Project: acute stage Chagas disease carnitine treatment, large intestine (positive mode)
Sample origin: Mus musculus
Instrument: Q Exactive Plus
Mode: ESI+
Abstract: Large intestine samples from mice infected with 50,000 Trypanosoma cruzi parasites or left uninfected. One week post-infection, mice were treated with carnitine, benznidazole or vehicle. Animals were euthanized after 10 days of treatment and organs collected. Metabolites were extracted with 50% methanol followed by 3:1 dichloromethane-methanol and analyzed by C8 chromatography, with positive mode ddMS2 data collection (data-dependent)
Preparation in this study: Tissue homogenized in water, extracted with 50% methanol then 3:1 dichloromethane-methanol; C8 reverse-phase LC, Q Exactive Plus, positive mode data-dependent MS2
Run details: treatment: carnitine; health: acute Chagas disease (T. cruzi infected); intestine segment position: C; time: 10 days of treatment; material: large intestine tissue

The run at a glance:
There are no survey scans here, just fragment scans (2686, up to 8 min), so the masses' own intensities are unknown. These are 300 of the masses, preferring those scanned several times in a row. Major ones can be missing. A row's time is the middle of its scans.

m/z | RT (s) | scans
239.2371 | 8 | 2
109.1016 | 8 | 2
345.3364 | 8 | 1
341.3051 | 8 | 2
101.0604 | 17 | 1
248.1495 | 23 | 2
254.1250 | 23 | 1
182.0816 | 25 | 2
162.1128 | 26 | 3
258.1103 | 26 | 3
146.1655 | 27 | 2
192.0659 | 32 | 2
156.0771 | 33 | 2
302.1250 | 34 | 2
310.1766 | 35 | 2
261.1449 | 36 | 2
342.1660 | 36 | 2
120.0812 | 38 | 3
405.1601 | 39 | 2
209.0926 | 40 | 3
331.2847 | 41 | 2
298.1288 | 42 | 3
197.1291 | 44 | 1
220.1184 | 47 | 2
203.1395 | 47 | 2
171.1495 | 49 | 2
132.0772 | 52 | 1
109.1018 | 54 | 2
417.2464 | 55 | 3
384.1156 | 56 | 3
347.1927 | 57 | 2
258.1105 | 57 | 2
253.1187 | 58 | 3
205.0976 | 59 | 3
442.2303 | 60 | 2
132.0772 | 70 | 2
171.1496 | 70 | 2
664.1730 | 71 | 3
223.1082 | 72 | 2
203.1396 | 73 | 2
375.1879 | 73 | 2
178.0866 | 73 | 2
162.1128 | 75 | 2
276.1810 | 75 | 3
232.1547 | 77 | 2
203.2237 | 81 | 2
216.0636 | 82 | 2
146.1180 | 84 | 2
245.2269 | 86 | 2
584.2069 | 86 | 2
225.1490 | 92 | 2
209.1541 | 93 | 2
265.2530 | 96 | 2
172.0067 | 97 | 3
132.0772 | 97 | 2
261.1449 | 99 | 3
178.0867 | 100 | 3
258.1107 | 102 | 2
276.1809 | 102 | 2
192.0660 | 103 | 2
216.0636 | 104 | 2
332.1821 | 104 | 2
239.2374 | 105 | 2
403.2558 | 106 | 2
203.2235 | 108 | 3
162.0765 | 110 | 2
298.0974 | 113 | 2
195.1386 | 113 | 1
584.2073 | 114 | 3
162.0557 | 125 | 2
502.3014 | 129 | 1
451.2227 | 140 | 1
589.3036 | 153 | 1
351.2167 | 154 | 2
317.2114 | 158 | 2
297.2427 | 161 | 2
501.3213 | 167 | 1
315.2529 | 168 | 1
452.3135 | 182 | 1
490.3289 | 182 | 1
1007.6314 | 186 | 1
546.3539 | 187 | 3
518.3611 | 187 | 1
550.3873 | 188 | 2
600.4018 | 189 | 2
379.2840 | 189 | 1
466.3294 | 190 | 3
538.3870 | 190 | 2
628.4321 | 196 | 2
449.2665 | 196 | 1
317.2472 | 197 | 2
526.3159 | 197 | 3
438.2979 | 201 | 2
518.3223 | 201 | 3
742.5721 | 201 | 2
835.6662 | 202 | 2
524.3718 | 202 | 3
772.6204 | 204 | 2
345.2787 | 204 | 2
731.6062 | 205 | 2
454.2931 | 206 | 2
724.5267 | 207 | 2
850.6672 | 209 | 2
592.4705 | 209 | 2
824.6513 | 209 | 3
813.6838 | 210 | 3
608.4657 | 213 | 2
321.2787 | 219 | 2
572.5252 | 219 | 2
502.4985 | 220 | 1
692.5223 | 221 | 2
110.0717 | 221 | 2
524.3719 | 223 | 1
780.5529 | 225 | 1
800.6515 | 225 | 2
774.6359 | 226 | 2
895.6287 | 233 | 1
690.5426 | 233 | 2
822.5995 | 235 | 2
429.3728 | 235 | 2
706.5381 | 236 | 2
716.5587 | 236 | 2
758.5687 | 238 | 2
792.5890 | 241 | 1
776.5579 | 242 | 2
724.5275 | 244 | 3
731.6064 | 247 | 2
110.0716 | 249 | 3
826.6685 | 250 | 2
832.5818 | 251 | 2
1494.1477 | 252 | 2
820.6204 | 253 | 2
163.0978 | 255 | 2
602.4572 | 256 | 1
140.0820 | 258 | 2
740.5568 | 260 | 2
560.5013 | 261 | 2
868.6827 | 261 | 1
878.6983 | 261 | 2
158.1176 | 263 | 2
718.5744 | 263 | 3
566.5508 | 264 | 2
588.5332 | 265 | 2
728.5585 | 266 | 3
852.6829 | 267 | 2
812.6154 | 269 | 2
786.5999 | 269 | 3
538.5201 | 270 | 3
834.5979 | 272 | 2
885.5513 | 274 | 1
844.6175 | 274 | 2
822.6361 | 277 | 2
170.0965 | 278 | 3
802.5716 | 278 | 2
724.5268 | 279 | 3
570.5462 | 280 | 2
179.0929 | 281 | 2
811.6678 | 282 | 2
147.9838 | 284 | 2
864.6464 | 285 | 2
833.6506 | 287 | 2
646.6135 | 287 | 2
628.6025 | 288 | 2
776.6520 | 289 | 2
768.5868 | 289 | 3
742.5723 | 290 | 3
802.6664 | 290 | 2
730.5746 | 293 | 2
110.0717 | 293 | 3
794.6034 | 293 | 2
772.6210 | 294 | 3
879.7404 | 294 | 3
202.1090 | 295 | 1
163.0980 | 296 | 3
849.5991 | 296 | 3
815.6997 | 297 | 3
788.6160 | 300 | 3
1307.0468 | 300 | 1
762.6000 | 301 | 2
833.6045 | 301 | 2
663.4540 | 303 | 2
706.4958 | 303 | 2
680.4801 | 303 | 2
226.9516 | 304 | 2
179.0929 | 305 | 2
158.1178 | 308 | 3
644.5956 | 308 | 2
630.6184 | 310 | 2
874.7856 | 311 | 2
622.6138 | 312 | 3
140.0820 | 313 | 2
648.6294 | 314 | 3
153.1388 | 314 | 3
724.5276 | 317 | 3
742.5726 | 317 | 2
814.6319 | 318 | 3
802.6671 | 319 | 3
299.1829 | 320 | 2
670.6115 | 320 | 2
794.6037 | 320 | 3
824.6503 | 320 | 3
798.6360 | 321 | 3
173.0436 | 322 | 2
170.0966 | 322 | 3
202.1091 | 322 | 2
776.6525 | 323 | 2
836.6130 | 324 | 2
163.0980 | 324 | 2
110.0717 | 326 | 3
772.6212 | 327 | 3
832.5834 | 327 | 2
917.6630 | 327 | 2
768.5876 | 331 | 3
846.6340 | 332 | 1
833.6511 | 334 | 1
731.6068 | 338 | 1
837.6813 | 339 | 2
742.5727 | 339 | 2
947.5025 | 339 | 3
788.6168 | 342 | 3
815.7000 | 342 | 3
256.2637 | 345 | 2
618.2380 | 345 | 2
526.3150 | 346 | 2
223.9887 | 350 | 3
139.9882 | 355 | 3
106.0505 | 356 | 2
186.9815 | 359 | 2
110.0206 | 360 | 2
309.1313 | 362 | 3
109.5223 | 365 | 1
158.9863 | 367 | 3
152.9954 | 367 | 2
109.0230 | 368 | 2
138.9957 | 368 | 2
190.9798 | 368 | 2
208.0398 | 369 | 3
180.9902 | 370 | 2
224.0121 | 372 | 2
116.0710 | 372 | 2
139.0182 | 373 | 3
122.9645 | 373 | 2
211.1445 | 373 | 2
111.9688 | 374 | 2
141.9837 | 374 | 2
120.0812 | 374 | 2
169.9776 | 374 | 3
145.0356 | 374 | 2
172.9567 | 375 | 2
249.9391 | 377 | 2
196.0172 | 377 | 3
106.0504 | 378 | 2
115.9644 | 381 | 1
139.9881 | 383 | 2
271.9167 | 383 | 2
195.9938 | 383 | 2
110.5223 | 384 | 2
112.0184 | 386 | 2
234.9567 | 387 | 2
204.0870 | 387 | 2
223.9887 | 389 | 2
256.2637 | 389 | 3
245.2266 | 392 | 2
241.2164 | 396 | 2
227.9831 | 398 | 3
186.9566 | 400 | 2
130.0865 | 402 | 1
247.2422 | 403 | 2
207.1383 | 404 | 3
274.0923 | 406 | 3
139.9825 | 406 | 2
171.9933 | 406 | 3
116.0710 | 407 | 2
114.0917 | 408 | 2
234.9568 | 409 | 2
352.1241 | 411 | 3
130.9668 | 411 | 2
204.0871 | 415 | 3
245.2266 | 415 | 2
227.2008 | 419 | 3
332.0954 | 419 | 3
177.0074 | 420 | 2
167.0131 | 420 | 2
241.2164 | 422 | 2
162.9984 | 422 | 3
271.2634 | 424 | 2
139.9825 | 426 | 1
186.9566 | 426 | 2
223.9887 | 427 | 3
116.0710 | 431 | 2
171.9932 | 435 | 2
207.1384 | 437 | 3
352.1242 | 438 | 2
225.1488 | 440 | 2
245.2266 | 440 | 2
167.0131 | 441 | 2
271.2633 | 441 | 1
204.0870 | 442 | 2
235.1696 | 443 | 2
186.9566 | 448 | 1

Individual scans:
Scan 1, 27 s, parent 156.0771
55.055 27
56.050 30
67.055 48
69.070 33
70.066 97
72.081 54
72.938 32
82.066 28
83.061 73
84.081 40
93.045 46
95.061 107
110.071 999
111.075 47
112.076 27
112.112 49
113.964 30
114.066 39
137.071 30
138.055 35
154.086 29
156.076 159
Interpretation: Tentative: histidine (C6H9N3O2, [M+H]+), O=C(O)C(N)Cc1cnc[nH]1, or a close isomer.
Peaks: 156.076 C6H10N3O2+ precursor; 110.071 C5H8N3+; 95.061 C5H7N2+; 93.045 C5H5N2+; 83.061 C4H7N2+; 56.050 C3H6N+

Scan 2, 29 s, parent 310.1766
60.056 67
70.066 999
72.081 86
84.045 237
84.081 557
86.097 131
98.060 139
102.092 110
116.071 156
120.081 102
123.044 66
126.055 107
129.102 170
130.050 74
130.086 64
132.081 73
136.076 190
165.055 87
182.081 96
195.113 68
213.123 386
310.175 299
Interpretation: Tentatively Pro-Pro-Pro, O=C(O)C1CCCN1C(=O)C1CCCN1C(=O)C1CCCN1 or a related isomer (C15H23N3O4, [M+H]+). Likely class: Polypeptides.
Peaks: 310.175 C15H24N3O4+ precursor; 213.123 C10H17N2O3+; 195.113 C10H15N2O2+; 182.081 C9H12NO3+; 165.055 C9H9O3+; 136.076 C8H10NO+; 132.081 C9H10N+; 130.086 C6H12NO2+; 130.050 C5H8NO3+; 129.102 C6H13N2O+; 126.055 C6H8NO2+; 123.044 C7H7O2+; 120.081 C8H10N+; 116.071 C5H10NO2+; 102.092 C5H12NO+; 98.060 C5H8NO+; 86.097 C5H12N+; 84.081 C5H10N+; 84.045 C4H6NO+; 72.081 C4H10N+; 70.066 C4H8N+

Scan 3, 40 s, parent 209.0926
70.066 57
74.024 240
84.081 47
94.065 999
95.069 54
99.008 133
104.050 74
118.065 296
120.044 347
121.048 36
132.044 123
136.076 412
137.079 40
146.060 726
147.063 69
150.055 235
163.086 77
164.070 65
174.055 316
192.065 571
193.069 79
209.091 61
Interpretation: Level 2: Kynurenine | C10H12N2O3 | [M+H]+ | Nc1ccccc1C(=O)CC(N)C(=O)O. Compound class: Organic oxygen compounds / Organooxygen compounds.
Peaks: 209.091 C10H13N2O3+ precursor; 192.065 C10H10NO3+; 174.055 C10H8NO2+; 164.070 C9H10NO2+; 163.086 C9H11N2O+; 150.055 C8H8NO2+; 146.060 C9H8NO+; 136.076 C8H10NO+ from *CC(=O)c1ccccc1N; 132.044 C8H6NO+; 120.044 C7H6NO+ from *C(=O)c1ccccc1N; 118.065 C8H8N+; 104.050 C7H6N+; 99.008 C4H3O3+; 94.065 C6H8N+ from *c1ccccc1N; 74.024 C2H4NO2+

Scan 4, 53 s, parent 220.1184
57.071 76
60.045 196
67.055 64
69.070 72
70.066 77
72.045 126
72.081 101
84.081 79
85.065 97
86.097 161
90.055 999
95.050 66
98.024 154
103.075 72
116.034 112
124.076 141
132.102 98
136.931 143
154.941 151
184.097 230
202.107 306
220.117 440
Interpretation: Tentative: pantothenic acid (C9H17NO5, [M+H]+), CC(C)(CO)C(O)C(=O)NCCC(=O)O, or a close isomer. Belongs to Organic oxygen compounds > Organooxygen compounds.
Peaks: 220.117 C9H18NO5+ precursor; 202.107 C9H16NO4+; 184.097 C9H14NO3+; 124.076 C7H10NO+; 116.034 C4H6NO3+; 103.075 C5H11O2+; 98.024 C4H4NO2+; 95.050 C6H7O+; 90.055 C3H8NO2+; 86.097 C5H12N+; 85.065 C5H9O+; 72.045 C3H6NO+; 69.070 C5H9+; 67.055 C5H7+; 57.071 C4H9+

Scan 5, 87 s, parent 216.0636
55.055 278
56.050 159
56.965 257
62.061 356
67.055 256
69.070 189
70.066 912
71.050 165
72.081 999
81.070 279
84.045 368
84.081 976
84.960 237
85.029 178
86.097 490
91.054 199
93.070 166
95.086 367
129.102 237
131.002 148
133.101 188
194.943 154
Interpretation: Tentatively glycerol-3-phosphoethanolamine, NCCOP(=O)(O)OCC(O)CO (C5H14NO6P, [M+H]+). The call may need more than this one scan.
Possible structures for C5H14NO6P [M+H]+ (probability): glycerol-3-phosphoethanolamine, NCCOP(=O)(O)OCC(O)CO, p=0.56; something else, p=0.44
Peaks: 86.097 C5H12N+; 85.029 C4H5O2+; 84.081 C5H10N+; 84.045 C4H6NO+; 72.081 C4H10N+; 71.050 C4H7O+; 70.066 C4H8N+; 69.070 C5H9+; 67.055 C5H7+; 62.061 C2H8NO+; 56.050 C3H6N+; 55.055 C4H7+

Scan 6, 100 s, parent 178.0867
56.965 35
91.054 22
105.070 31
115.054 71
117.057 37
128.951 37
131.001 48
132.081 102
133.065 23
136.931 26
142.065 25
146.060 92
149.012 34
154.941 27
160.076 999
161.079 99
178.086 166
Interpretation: Likely 5-Hydroxytryptophol, OCCc1c[nH]c2ccc(O)cc12 (C10H11NO2, [M+H]+). Likely class: Indoles and derivatives.
Possible structures for C10H11NO2 [M+H]+ (probability): 5-Hydroxytryptophol, OCCc1c[nH]c2ccc(O)cc12, p=0.82; something else, p=0.18
Peaks: 178.086 C10H12NO2+ precursor; 160.076 C10H10NO+; 146.060 C9H8NO+; 132.081 C9H10N+; 115.054 C9H7+

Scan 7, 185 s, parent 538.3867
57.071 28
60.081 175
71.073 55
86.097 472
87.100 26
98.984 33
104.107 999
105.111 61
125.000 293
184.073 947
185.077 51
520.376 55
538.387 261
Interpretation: lysophosphatidylcholine; LPC 19:0; C27H56NO7P; [M+H]+. Branching and the place of the chain on the backbone are not determined.
Peaks: 538.387 C27H57NO7P+ precursor; 520.376 C27H55NO6P+; 184.073 C5H15NO4P+; 125.000 C2H6O4P+; 104.107 C5H14NO+; 86.097 C5H12N+; 60.081 C3H10N+

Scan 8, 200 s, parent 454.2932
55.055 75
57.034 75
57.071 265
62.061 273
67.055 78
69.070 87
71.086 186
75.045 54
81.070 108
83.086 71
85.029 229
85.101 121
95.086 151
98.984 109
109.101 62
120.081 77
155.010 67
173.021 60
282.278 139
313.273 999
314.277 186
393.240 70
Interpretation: Fragments are those of a lysophosphatidylethanolamine. Mass fits LPE 16:0, C21H44NO7P, as [M+H]+.
Peaks: 393.240 C19H38O6P+; 313.273 C19H37O3+; 282.278 C18H36NO+; 173.021 C3H10O6P+; 155.010 C3H8O5P+; 120.081 C8H10N+; 109.101 C8H13+; 98.984 H4O4P+; 95.086 C7H11+; 85.101 C6H13+; 85.029 C4H5O2+; 83.086 C6H11+; 81.070 C6H9+; 75.045 C3H7O2+; 71.086 C5H11+; 69.070 C5H9+; 67.055 C5H7+; 62.061 C2H8NO+; 57.071 C4H9+; 57.034 C3H5O+; 55.055 C4H7+

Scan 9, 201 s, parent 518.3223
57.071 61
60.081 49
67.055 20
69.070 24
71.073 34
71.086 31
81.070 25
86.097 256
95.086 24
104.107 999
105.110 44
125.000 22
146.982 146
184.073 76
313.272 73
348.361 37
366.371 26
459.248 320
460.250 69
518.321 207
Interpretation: [M+Na]+ of LPC 16:0, C24H50NO7P; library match, given at the level the spectrum supports. (lysophosphatidylcholine).
Peaks: 518.321 C24H50NNaO7P+ precursor; 459.248 C21H41NaO7P+; 146.982 C2H5NaO4P+; 104.107 C5H14NO+; 95.086 C7H11+; 86.097 C5H12N+; 81.070 C6H9+; 71.086 C5H11+; 69.070 C5H9+; 67.055 C5H7+; 60.081 C3H10N+; 57.071 C4H9+

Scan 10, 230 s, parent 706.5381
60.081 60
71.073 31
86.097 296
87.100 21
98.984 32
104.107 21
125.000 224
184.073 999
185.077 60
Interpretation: [M+H]+ of PC 30:0, C38H76NO8P (rule-based lipid annotation).
Peaks: 184.073 C5H15NO4P+; 125.000 C2H6O4P+; 86.097 C5H12N+; 60.081 C3H10N+

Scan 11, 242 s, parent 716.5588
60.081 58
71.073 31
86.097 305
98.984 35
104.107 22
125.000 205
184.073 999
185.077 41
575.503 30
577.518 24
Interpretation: [M+H]+ of PC O-32:2, C40H78NO7P (rule-based lipid annotation).
Peaks: 184.073 C5H15NO4P+; 125.000 C2H6O4P+; 86.097 C5H12N+; 60.081 C3H10N+

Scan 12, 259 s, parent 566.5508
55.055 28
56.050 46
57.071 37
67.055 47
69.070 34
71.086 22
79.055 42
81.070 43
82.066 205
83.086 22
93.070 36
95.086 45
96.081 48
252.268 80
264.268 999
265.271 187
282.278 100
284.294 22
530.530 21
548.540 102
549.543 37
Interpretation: Cer 18:1;O2/18:0, C36H71NO3, [M+H]+; ceramide by its class-specific fragments. Double-bond positions are not determined.
Peaks: 548.540 C36H70NO2+; 282.278 C18H36NO+; 264.268 C18H34N+; 252.268 C17H34N+; 96.081 C6H10N+; 95.086 C7H11+; 82.066 C5H8N+; 81.070 C6H9+; 79.055 C6H7+; 67.055 C5H7+; 56.050 C3H6N+

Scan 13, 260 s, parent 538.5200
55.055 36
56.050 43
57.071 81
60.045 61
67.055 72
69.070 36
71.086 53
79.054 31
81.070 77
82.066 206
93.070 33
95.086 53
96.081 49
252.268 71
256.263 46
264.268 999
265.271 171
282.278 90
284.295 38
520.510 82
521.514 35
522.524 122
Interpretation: Level 3: Cer 18:1;O2/16:0 | C34H67NO3 | [M+H]+.
Peaks: 520.510 C34H66NO2+; 264.268 C18H34N+; 256.263 C16H34NO+; 96.081 C6H10N+; 95.086 C7H11+; 82.066 C5H8N+; 81.070 C6H9+; 71.086 C5H11+; 67.055 C5H7+; 60.045 C2H6NO+; 57.071 C4H9+; 56.050 C3H6N+

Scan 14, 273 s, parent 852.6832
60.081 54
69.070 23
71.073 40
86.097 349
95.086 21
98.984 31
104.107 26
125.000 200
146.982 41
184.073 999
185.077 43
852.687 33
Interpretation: A weak lead: PC O-42:4, C50H94NO7P, [M+H]+.
Peaks: 852.687 C50H95NO7P+ precursor; 184.073 C5H15NO4P+; 125.000 C2H6O4P+; 86.097 C5H12N+; 60.081 C3H10N+

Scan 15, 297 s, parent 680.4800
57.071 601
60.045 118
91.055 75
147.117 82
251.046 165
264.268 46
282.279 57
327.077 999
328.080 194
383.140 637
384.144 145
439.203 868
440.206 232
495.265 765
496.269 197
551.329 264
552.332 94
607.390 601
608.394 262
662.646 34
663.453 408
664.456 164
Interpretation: Likely Tris(2,4-di-tert-butylphenyl)phosphate, CC(C)(C)c1ccc(OP(=O)(Oc2ccc(C(C)(C)C)cc2C(C)(C)C)Oc2ccc(C(C)(C)C)cc2C(C)(C)C)c(C(C)(C)C)c1 (C42H63O4P, [M+NH4]+). Likely class: Organic phosphoric acids and derivatives.
Possible structures for C42H63O4P [M+NH4]+ (probability): Tris(2,4-di-tert-butylphenyl)phosphate, CC(C)(C)c1ccc(OP(=O)(Oc2ccc(C(C)(C)C)cc2C(C)(C)C)Oc2ccc(C(C)(C)C)cc2C(C)(C)C)c(C(C)(C)C)c1, p=0.72; something else, p=0.28
Peaks: 663.453 C42H64O4P+; 607.390 C38H56O4P+; 551.329 C34H48O4P+; 495.265 C30H40O4P+; 439.203 C26H32O4P+; 383.140 C22H24O4P+; 327.077 C18H16O4P+; 282.279 C18H36NO+; 251.046 C12H12O4P+; 147.117 C11H15+; 91.055 C7H7+; 57.071 C4H9+ from *C(C)(C)C

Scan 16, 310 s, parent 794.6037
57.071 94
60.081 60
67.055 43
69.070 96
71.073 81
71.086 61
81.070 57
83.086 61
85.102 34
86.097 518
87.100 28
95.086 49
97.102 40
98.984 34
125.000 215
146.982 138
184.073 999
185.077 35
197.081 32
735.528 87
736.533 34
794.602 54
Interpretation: Lipid PC O-38:5 (C46H84NO7P, [M+H]+); chains and positions are not fixed.
Peaks: 794.602 C46H85NO7P+ precursor; 184.073 C5H15NO4P+; 125.000 C2H6O4P+; 97.102 C7H13+; 95.086 C7H11+; 86.097 C5H12N+; 83.086 C6H11+; 81.070 C6H9+; 71.086 C5H11+; 69.070 C5H9+; 67.055 C5H7+; 60.081 C3H10N+; 57.071 C4H9+

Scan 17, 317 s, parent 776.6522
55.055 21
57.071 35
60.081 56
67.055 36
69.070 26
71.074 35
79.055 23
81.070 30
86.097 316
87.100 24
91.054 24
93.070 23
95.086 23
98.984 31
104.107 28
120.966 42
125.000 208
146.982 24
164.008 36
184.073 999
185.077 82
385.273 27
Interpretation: Likely the lipid PC O-36:0 (C44H90NO7P, [M+H]+).
Peaks: 184.073 C5H15NO4P+; 125.000 C2H6O4P+; 86.097 C5H12N+; 60.081 C3H10N+

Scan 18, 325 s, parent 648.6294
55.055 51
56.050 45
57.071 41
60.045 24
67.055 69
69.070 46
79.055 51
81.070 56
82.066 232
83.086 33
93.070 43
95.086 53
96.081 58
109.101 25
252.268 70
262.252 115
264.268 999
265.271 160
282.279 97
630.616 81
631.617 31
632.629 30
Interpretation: Cer 18:1;O2/24:1, C42H81NO3, [M+H]+; ceramide by its class-specific fragments.
Peaks: 630.616 C42H80NO2+; 282.279 C18H36NO+; 264.268 C18H34N+; 262.252 C18H32N+; 252.268 C17H34N+; 96.081 C6H10N+; 95.086 C7H11+; 93.070 C7H9+; 82.066 C5H8N+; 81.070 C6H9+; 79.055 C6H7+; 69.070 C5H9+; 67.055 C5H7+; 57.071 C4H9+; 56.050 C3H6N+; 55.055 C4H7+

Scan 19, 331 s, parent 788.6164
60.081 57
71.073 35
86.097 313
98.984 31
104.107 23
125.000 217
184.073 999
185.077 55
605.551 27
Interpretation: Level 3: PC 36:1 | C44H86NO8P | [M+H]+. Sum composition; the individual chains are not resolved.
Peaks: 184.073 C5H15NO4P+; 125.000 C2H6O4P+; 86.097 C5H12N+; 60.081 C3H10N+

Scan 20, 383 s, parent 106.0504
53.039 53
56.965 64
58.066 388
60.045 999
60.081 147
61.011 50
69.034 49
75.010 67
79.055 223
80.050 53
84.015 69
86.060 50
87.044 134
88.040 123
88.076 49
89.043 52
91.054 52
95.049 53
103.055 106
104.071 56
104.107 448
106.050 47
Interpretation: Tentatively SERINE, NC(CO)C(=O)O (C3H7NO3, [M+H]+).

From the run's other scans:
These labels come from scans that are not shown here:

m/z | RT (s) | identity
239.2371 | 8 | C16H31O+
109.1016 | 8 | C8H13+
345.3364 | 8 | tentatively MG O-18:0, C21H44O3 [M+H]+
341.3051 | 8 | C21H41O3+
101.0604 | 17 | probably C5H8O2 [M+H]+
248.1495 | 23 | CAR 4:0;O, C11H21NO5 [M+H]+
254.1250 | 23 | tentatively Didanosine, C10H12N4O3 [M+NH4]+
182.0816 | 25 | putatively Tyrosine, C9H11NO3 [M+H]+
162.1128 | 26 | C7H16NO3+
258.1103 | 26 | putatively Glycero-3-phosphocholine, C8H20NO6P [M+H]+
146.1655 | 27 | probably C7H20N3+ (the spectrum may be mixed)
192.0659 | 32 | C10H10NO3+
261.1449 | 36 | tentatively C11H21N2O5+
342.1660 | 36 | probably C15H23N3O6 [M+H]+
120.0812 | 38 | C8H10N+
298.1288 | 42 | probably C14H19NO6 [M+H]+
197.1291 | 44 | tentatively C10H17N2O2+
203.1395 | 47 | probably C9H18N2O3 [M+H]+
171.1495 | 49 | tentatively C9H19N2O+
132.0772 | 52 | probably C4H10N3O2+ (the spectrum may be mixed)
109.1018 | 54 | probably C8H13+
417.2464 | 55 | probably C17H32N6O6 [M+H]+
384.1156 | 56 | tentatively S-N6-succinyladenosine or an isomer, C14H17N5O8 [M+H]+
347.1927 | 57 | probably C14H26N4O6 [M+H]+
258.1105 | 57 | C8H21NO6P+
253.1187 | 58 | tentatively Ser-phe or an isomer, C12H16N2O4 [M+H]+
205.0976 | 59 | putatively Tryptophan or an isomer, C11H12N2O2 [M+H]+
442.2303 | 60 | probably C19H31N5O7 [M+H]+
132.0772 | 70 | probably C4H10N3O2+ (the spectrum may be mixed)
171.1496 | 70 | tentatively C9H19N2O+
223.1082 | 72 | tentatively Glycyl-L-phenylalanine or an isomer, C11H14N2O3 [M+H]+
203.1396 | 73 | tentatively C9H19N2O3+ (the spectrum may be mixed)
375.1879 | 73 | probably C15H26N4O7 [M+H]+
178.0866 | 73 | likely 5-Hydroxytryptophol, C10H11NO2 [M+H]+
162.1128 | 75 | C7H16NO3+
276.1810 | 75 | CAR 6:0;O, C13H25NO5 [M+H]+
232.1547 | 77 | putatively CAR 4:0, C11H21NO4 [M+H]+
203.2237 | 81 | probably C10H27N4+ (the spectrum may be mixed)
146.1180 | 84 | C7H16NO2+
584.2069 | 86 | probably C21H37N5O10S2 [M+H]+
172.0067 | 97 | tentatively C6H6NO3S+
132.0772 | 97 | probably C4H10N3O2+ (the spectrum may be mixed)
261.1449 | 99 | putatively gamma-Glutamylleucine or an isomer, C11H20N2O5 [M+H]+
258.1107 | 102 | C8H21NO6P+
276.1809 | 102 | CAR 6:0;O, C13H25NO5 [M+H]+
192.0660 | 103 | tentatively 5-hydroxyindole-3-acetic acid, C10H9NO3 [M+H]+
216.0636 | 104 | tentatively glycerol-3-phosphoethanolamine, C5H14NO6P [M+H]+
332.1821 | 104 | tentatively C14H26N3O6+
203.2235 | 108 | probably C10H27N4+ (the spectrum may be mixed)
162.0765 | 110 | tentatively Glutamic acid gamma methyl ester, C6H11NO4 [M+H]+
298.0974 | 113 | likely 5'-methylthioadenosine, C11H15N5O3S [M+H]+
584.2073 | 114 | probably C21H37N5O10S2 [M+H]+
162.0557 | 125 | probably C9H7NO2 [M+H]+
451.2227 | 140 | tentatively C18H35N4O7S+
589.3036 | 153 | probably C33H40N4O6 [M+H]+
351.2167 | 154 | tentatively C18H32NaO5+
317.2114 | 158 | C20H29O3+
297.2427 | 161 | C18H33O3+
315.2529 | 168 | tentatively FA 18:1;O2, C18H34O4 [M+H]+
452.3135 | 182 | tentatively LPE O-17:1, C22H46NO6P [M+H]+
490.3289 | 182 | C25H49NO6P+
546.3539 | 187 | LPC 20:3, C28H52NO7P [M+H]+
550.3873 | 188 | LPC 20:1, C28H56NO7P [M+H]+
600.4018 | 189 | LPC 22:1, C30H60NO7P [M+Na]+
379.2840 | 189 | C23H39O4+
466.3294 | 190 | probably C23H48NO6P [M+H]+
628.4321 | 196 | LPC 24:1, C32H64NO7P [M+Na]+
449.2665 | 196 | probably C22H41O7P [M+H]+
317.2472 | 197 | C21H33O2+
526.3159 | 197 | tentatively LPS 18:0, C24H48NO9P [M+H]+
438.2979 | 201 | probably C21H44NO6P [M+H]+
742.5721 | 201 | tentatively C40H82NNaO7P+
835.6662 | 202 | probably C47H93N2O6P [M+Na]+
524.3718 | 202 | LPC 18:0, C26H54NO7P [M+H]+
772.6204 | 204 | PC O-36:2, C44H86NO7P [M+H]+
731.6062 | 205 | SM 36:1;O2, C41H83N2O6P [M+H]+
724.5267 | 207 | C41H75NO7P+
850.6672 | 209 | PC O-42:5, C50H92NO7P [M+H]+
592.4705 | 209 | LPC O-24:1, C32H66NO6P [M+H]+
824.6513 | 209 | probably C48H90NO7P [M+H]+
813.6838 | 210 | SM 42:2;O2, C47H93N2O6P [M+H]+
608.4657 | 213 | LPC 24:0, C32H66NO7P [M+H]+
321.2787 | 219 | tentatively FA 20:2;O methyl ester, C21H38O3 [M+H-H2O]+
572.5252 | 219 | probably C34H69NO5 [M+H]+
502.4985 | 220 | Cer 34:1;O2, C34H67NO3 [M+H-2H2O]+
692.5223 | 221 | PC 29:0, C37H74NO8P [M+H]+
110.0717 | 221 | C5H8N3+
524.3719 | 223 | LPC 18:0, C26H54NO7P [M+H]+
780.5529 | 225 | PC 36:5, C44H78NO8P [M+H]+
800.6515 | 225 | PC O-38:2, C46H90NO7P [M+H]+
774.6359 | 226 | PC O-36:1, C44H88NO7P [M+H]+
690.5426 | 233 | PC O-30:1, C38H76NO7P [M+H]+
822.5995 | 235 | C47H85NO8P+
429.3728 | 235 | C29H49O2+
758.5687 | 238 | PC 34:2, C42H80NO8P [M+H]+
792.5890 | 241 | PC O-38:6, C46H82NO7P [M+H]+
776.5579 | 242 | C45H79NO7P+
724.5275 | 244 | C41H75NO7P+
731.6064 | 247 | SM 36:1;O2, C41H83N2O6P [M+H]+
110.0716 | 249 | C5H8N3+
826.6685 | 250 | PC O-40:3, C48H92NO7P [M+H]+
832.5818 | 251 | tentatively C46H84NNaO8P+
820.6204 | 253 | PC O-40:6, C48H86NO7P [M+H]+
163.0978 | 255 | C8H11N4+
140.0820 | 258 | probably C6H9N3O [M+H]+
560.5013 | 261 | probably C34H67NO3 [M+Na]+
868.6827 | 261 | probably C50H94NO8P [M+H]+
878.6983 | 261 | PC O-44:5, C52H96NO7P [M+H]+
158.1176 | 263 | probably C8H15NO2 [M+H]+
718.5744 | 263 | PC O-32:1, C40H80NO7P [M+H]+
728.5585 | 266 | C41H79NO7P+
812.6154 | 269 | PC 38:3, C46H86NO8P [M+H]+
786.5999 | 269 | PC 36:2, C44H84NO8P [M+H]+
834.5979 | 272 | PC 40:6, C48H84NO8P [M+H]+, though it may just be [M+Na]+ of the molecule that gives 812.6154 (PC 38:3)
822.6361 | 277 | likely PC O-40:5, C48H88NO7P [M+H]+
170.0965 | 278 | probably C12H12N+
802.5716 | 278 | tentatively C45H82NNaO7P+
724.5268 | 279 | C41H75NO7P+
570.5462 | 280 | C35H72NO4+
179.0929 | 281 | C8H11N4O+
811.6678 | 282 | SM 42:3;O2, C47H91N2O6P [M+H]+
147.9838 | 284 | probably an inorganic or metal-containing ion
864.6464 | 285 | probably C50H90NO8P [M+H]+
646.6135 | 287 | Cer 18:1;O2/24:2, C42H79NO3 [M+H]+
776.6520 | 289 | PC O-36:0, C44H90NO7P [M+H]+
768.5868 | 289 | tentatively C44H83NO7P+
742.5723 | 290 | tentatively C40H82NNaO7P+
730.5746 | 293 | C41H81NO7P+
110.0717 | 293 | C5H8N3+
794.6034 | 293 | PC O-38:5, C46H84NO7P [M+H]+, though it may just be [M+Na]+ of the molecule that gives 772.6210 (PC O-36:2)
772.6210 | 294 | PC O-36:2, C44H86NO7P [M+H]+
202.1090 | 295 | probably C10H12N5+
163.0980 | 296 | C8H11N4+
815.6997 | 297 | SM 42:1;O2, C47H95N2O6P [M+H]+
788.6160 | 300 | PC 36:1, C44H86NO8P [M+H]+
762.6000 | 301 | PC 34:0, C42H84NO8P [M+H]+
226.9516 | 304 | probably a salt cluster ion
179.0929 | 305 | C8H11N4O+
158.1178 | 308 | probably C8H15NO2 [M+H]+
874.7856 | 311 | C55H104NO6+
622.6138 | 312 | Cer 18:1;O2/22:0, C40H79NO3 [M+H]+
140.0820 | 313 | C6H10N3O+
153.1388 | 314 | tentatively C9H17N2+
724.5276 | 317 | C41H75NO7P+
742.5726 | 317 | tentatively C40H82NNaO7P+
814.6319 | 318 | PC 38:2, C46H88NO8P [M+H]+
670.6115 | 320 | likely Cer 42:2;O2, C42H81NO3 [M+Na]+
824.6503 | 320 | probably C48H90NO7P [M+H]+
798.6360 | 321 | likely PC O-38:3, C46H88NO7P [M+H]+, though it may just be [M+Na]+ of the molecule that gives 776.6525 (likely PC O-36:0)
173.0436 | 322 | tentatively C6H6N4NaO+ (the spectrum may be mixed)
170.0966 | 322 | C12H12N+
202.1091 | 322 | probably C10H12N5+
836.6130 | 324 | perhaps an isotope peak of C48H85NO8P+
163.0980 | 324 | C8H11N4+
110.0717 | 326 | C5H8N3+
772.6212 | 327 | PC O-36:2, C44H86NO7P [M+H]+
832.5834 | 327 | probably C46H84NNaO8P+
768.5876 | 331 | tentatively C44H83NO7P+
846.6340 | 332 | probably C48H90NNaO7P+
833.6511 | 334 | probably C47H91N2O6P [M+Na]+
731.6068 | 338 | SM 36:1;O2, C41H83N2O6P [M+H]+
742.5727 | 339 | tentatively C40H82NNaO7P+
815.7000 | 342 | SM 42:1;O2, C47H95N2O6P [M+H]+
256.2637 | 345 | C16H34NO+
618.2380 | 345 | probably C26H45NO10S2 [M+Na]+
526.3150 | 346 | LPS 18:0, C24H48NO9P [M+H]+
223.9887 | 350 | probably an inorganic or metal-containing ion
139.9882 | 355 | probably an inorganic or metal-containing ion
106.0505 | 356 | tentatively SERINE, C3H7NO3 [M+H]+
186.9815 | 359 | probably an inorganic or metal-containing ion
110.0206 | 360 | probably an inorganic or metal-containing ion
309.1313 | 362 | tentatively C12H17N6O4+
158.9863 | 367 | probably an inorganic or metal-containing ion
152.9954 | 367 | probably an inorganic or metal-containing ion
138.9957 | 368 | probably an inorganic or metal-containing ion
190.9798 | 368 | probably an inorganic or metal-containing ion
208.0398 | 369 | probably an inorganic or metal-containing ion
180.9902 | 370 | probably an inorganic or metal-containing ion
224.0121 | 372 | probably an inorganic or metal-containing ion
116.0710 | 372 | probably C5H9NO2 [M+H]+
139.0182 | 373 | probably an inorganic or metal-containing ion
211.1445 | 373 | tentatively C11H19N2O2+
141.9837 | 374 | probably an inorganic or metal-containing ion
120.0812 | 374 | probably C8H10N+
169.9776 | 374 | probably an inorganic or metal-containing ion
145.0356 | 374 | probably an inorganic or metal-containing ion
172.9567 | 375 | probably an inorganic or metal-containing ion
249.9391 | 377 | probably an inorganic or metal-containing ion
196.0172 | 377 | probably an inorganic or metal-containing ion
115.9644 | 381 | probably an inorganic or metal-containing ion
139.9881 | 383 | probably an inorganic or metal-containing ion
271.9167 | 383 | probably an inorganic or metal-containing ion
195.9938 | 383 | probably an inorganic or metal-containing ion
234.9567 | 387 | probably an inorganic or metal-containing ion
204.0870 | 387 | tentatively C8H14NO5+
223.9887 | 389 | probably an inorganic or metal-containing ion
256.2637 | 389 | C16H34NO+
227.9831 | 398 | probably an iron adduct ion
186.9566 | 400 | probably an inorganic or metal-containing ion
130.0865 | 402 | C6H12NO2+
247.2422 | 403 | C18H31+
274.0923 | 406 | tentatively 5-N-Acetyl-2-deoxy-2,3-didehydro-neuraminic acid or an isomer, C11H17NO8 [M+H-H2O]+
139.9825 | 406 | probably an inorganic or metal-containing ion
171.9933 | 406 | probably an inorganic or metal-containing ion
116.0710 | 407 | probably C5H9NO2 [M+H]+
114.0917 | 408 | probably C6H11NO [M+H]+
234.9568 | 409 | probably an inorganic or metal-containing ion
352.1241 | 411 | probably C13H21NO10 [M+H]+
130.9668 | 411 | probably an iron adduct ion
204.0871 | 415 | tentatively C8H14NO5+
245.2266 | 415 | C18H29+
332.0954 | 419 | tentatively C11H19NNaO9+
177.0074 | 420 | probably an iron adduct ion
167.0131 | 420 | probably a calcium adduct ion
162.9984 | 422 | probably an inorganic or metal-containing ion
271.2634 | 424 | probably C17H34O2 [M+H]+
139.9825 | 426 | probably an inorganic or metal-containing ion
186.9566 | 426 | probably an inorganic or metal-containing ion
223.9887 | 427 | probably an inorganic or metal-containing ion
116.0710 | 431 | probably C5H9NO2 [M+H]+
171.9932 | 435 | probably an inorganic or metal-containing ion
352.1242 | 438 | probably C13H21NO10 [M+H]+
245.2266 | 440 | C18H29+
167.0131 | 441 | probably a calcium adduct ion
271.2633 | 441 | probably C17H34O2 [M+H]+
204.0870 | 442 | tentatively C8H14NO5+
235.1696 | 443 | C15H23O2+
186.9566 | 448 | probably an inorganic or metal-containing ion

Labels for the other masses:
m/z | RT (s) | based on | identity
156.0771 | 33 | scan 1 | tentatively histidine or an isomer, C6H9N3O2 [M+H]+
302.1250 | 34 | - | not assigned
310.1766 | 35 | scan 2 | tentatively Pro-Pro-Pro or an isomer, C15H23N3O4 [M+H]+
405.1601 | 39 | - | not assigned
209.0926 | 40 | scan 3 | putatively Kynurenine, C10H12N2O3 [M+H]+
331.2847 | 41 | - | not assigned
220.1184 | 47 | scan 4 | tentatively pantothenic acid or an isomer, C9H17NO5 [M+H]+
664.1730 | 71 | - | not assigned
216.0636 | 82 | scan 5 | tentatively glycerol-3-phosphoethanolamine, C5H14NO6P [M+H]+
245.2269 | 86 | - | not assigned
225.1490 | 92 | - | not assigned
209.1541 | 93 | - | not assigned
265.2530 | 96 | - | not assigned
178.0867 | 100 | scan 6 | likely 5-Hydroxytryptophol, C10H11NO2 [M+H]+
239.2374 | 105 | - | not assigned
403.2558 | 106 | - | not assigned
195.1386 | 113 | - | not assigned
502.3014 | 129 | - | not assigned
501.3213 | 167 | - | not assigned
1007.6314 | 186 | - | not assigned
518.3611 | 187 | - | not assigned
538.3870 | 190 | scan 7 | LPC 19:0, C27H56NO7P [M+H]+
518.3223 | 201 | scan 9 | putatively LPC 16:0, C24H50NO7P [M+Na]+
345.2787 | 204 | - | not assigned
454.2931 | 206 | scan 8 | LPE 16:0, C21H44NO7P [M+H]+
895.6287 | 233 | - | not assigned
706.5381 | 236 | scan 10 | PC 30:0, C38H76NO8P [M+H]+
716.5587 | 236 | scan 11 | PC O-32:2, C40H78NO7P [M+H]+
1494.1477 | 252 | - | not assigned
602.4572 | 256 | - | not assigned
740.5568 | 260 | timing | probably [M+Na]+ of the molecule that gives 718.5744 (PC O-32:1)
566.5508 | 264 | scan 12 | Cer 18:1;O2/18:0, C36H71NO3 [M+H]+
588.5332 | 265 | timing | probably [M+Na]+ of the molecule that gives 566.5508 (Cer 18:1;O2/18:0)
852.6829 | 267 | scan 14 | tentatively PC O-42:4, C50H94NO7P [M+H]+
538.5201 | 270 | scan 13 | Cer 18:1;O2/16:0, C34H67NO3 [M+H]+
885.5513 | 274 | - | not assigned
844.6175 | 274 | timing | probably [M+Na]+ of the molecule that gives 822.6361 (likely PC O-40:5)
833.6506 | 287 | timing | probably [M+Na]+ of the molecule that gives 811.6678 (SM 42:3;O2)
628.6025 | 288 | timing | probably [M+H-H2O]+ of the molecule that gives 646.6135 (Cer 18:1;O2/24:2)
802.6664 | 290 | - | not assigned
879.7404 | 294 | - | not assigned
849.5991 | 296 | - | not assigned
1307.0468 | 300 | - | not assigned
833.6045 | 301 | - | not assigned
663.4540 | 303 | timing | probably [M+H]+ of the molecule that gives 680.4801 (likely Tris(2,4-di-tert-butylphenyl)phosphate), usually a lab contaminant
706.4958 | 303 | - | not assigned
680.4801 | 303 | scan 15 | likely Tris(2,4-di-tert-butylphenyl)phosphate, C42H63O4P [M+NH4]+, usually a lab contaminant
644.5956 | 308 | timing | probably [M+Na]+ of the molecule that gives 622.6138 (Cer 18:1;O2/22:0)
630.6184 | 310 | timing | probably [M+H-H2O]+ of the molecule that gives 648.6294 (Cer 18:1;O2/24:1)
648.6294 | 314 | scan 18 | Cer 18:1;O2/24:1, C42H81NO3 [M+H]+
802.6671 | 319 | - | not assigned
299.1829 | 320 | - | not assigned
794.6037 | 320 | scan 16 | PC O-38:5, C46H84NO7P [M+H]+
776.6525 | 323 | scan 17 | likely PC O-36:0, C44H90NO7P [M+H]+
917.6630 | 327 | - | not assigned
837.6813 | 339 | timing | probably [M+Na]+ of the molecule that gives 815.7000 (SM 42:1;O2)
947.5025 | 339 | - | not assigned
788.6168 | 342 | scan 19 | PC 36:1, C44H86NO8P [M+H]+
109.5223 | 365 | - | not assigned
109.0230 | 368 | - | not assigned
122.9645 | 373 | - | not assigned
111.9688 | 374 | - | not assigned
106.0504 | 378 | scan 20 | tentatively SERINE, C3H7NO3 [M+H]+
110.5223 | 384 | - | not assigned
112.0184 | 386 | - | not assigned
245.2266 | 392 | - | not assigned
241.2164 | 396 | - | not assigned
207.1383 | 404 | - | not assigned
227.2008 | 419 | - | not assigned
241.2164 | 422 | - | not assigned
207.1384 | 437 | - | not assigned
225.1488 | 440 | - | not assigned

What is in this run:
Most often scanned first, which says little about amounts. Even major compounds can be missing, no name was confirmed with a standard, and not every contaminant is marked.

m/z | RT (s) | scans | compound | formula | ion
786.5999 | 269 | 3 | PC 36:2 | C44H84NO8P | [M+H]+
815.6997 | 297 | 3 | SM 42:1;O2 | C47H95N2O6P | [M+H]+
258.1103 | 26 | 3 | putatively Glycero-3-phosphocholine | C8H20NO6P | [M+H]+
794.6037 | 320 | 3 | PC O-38:5 | C46H84NO7P | [M+H]+
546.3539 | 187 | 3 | LPC 20:3 | C28H52NO7P | [M+H]+
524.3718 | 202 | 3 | LPC 18:0 | C26H54NO7P | [M+H]+
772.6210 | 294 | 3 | PC O-36:2 | C44H86NO7P | [M+H]+
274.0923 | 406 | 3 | tentatively 5-N-Acetyl-2-deoxy-2,3-didehydro-neuraminic acid or an isomer | C11H17NO8 | [M+H-H2O]+
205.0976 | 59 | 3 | putatively Tryptophan or an isomer | C11H12N2O2 | [M+H]+
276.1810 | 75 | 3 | CAR 6:0;O | C13H25NO5 | [M+H]+
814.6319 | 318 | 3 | PC 38:2 | C46H88NO8P | [M+H]+
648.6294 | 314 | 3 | Cer 18:1;O2/24:1 | C42H81NO3 | [M+H]+
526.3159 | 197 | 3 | tentatively LPS 18:0 | C24H48NO9P | [M+H]+
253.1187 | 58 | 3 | tentatively Ser-phe or an isomer | C12H16N2O4 | [M+H]+
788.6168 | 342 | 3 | PC 36:1 | C44H86NO8P | [M+H]+
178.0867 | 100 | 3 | likely 5-Hydroxytryptophol | C10H11NO2 | [M+H]+
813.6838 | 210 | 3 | SM 42:2;O2 | C47H93N2O6P | [M+H]+
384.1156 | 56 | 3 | tentatively S-N6-succinyladenosine or an isomer | C14H17N5O8 | [M+H]+
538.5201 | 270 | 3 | Cer 18:1;O2/16:0 | C34H67NO3 | [M+H]+
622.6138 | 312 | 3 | Cer 18:1;O2/22:0 | C40H79NO3 | [M+H]+
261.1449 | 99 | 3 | putatively gamma-Glutamylleucine or an isomer | C11H20N2O5 | [M+H]+
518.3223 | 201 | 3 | putatively LPC 16:0 | C24H50NO7P | [M+Na]+
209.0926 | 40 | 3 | putatively Kynurenine | C10H12N2O3 | [M+H]+
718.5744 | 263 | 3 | PC O-32:1 | C40H80NO7P | [M+H]+
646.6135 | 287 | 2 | Cer 18:1;O2/24:2 | C42H79NO3 | [M+H]+
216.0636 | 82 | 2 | tentatively glycerol-3-phosphoethanolamine | C5H14NO6P | [M+H]+
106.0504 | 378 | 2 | tentatively SERINE | C3H7NO3 | [M+H]+
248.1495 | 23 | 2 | CAR 4:0;O | C11H21NO5 | [M+H]+
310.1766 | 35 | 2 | tentatively Pro-Pro-Pro or an isomer | C15H23N3O4 | [M+H]+
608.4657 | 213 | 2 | LPC 24:0 | C32H66NO7P | [M+H]+
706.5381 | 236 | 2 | PC 30:0 | C38H76NO8P | [M+H]+
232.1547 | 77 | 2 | putatively CAR 4:0 | C11H21NO4 | [M+H]+
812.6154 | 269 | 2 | PC 38:3 | C46H86NO8P | [M+H]+
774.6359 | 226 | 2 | PC O-36:1 | C44H88NO7P | [M+H]+
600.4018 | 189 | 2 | LPC 22:1 | C30H60NO7P | [M+Na]+
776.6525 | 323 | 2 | likely PC O-36:0 | C44H90NO7P | [M+H]+
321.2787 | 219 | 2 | tentatively FA 20:2;O methyl ester | C21H38O3 | [M+H-H2O]+
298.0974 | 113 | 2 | likely 5'-methylthioadenosine | C11H15N5O3S | [M+H]+
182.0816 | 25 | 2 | putatively Tyrosine | C9H11NO3 | [M+H]+
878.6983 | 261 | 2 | PC O-44:5 | C52H96NO7P | [M+H]+
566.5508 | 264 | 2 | Cer 18:1;O2/18:0 | C36H71NO3 | [M+H]+
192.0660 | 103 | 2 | tentatively 5-hydroxyindole-3-acetic acid | C10H9NO3 | [M+H]+
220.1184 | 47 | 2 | tentatively pantothenic acid or an isomer | C9H17NO5 | [M+H]+
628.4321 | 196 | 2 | LPC 24:1 | C32H64NO7P | [M+Na]+
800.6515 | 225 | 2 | PC O-38:2 | C46H90NO7P | [M+H]+
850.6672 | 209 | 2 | PC O-42:5 | C50H92NO7P | [M+H]+
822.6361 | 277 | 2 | likely PC O-40:5 | C48H88NO7P | [M+H]+
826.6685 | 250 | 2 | PC O-40:3 | C48H92NO7P | [M+H]+
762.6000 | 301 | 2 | PC 34:0 | C42H84NO8P | [M+H]+
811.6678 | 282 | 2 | SM 42:3;O2 | C47H91N2O6P | [M+H]+
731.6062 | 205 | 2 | SM 36:1;O2 | C41H83N2O6P | [M+H]+
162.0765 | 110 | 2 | tentatively Glutamic acid gamma methyl ester | C6H11NO4 | [M+H]+
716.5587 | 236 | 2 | PC O-32:2 | C40H78NO7P | [M+H]+
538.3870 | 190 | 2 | LPC 19:0 | C27H56NO7P | [M+H]+
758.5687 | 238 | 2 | PC 34:2 | C42H80NO8P | [M+H]+
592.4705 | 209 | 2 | LPC O-24:1 | C32H66NO6P | [M+H]+
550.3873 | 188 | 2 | LPC 20:1 | C28H56NO7P | [M+H]+
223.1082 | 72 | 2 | tentatively Glycyl-L-phenylalanine or an isomer | C11H14N2O3 | [M+H]+
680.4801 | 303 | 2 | likely Tris(2,4-di-tert-butylphenyl)phosphate, usually a lab contaminant | C42H63O4P | [M+NH4]+
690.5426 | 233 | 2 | PC O-30:1 | C38H76NO7P | [M+H]+
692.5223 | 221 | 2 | PC 29:0 | C37H74NO8P | [M+H]+
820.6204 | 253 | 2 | PC O-40:6 | C48H86NO7P | [M+H]+
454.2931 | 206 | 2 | LPE 16:0 | C21H44NO7P | [M+H]+
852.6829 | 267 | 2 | tentatively PC O-42:4 | C50H94NO7P | [M+H]+
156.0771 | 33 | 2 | tentatively histidine or an isomer | C6H9N3O2 | [M+H]+
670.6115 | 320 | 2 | likely Cer 42:2;O2 | C42H81NO3 | [M+Na]+
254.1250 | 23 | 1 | tentatively Didanosine | C10H12N4O3 | [M+NH4]+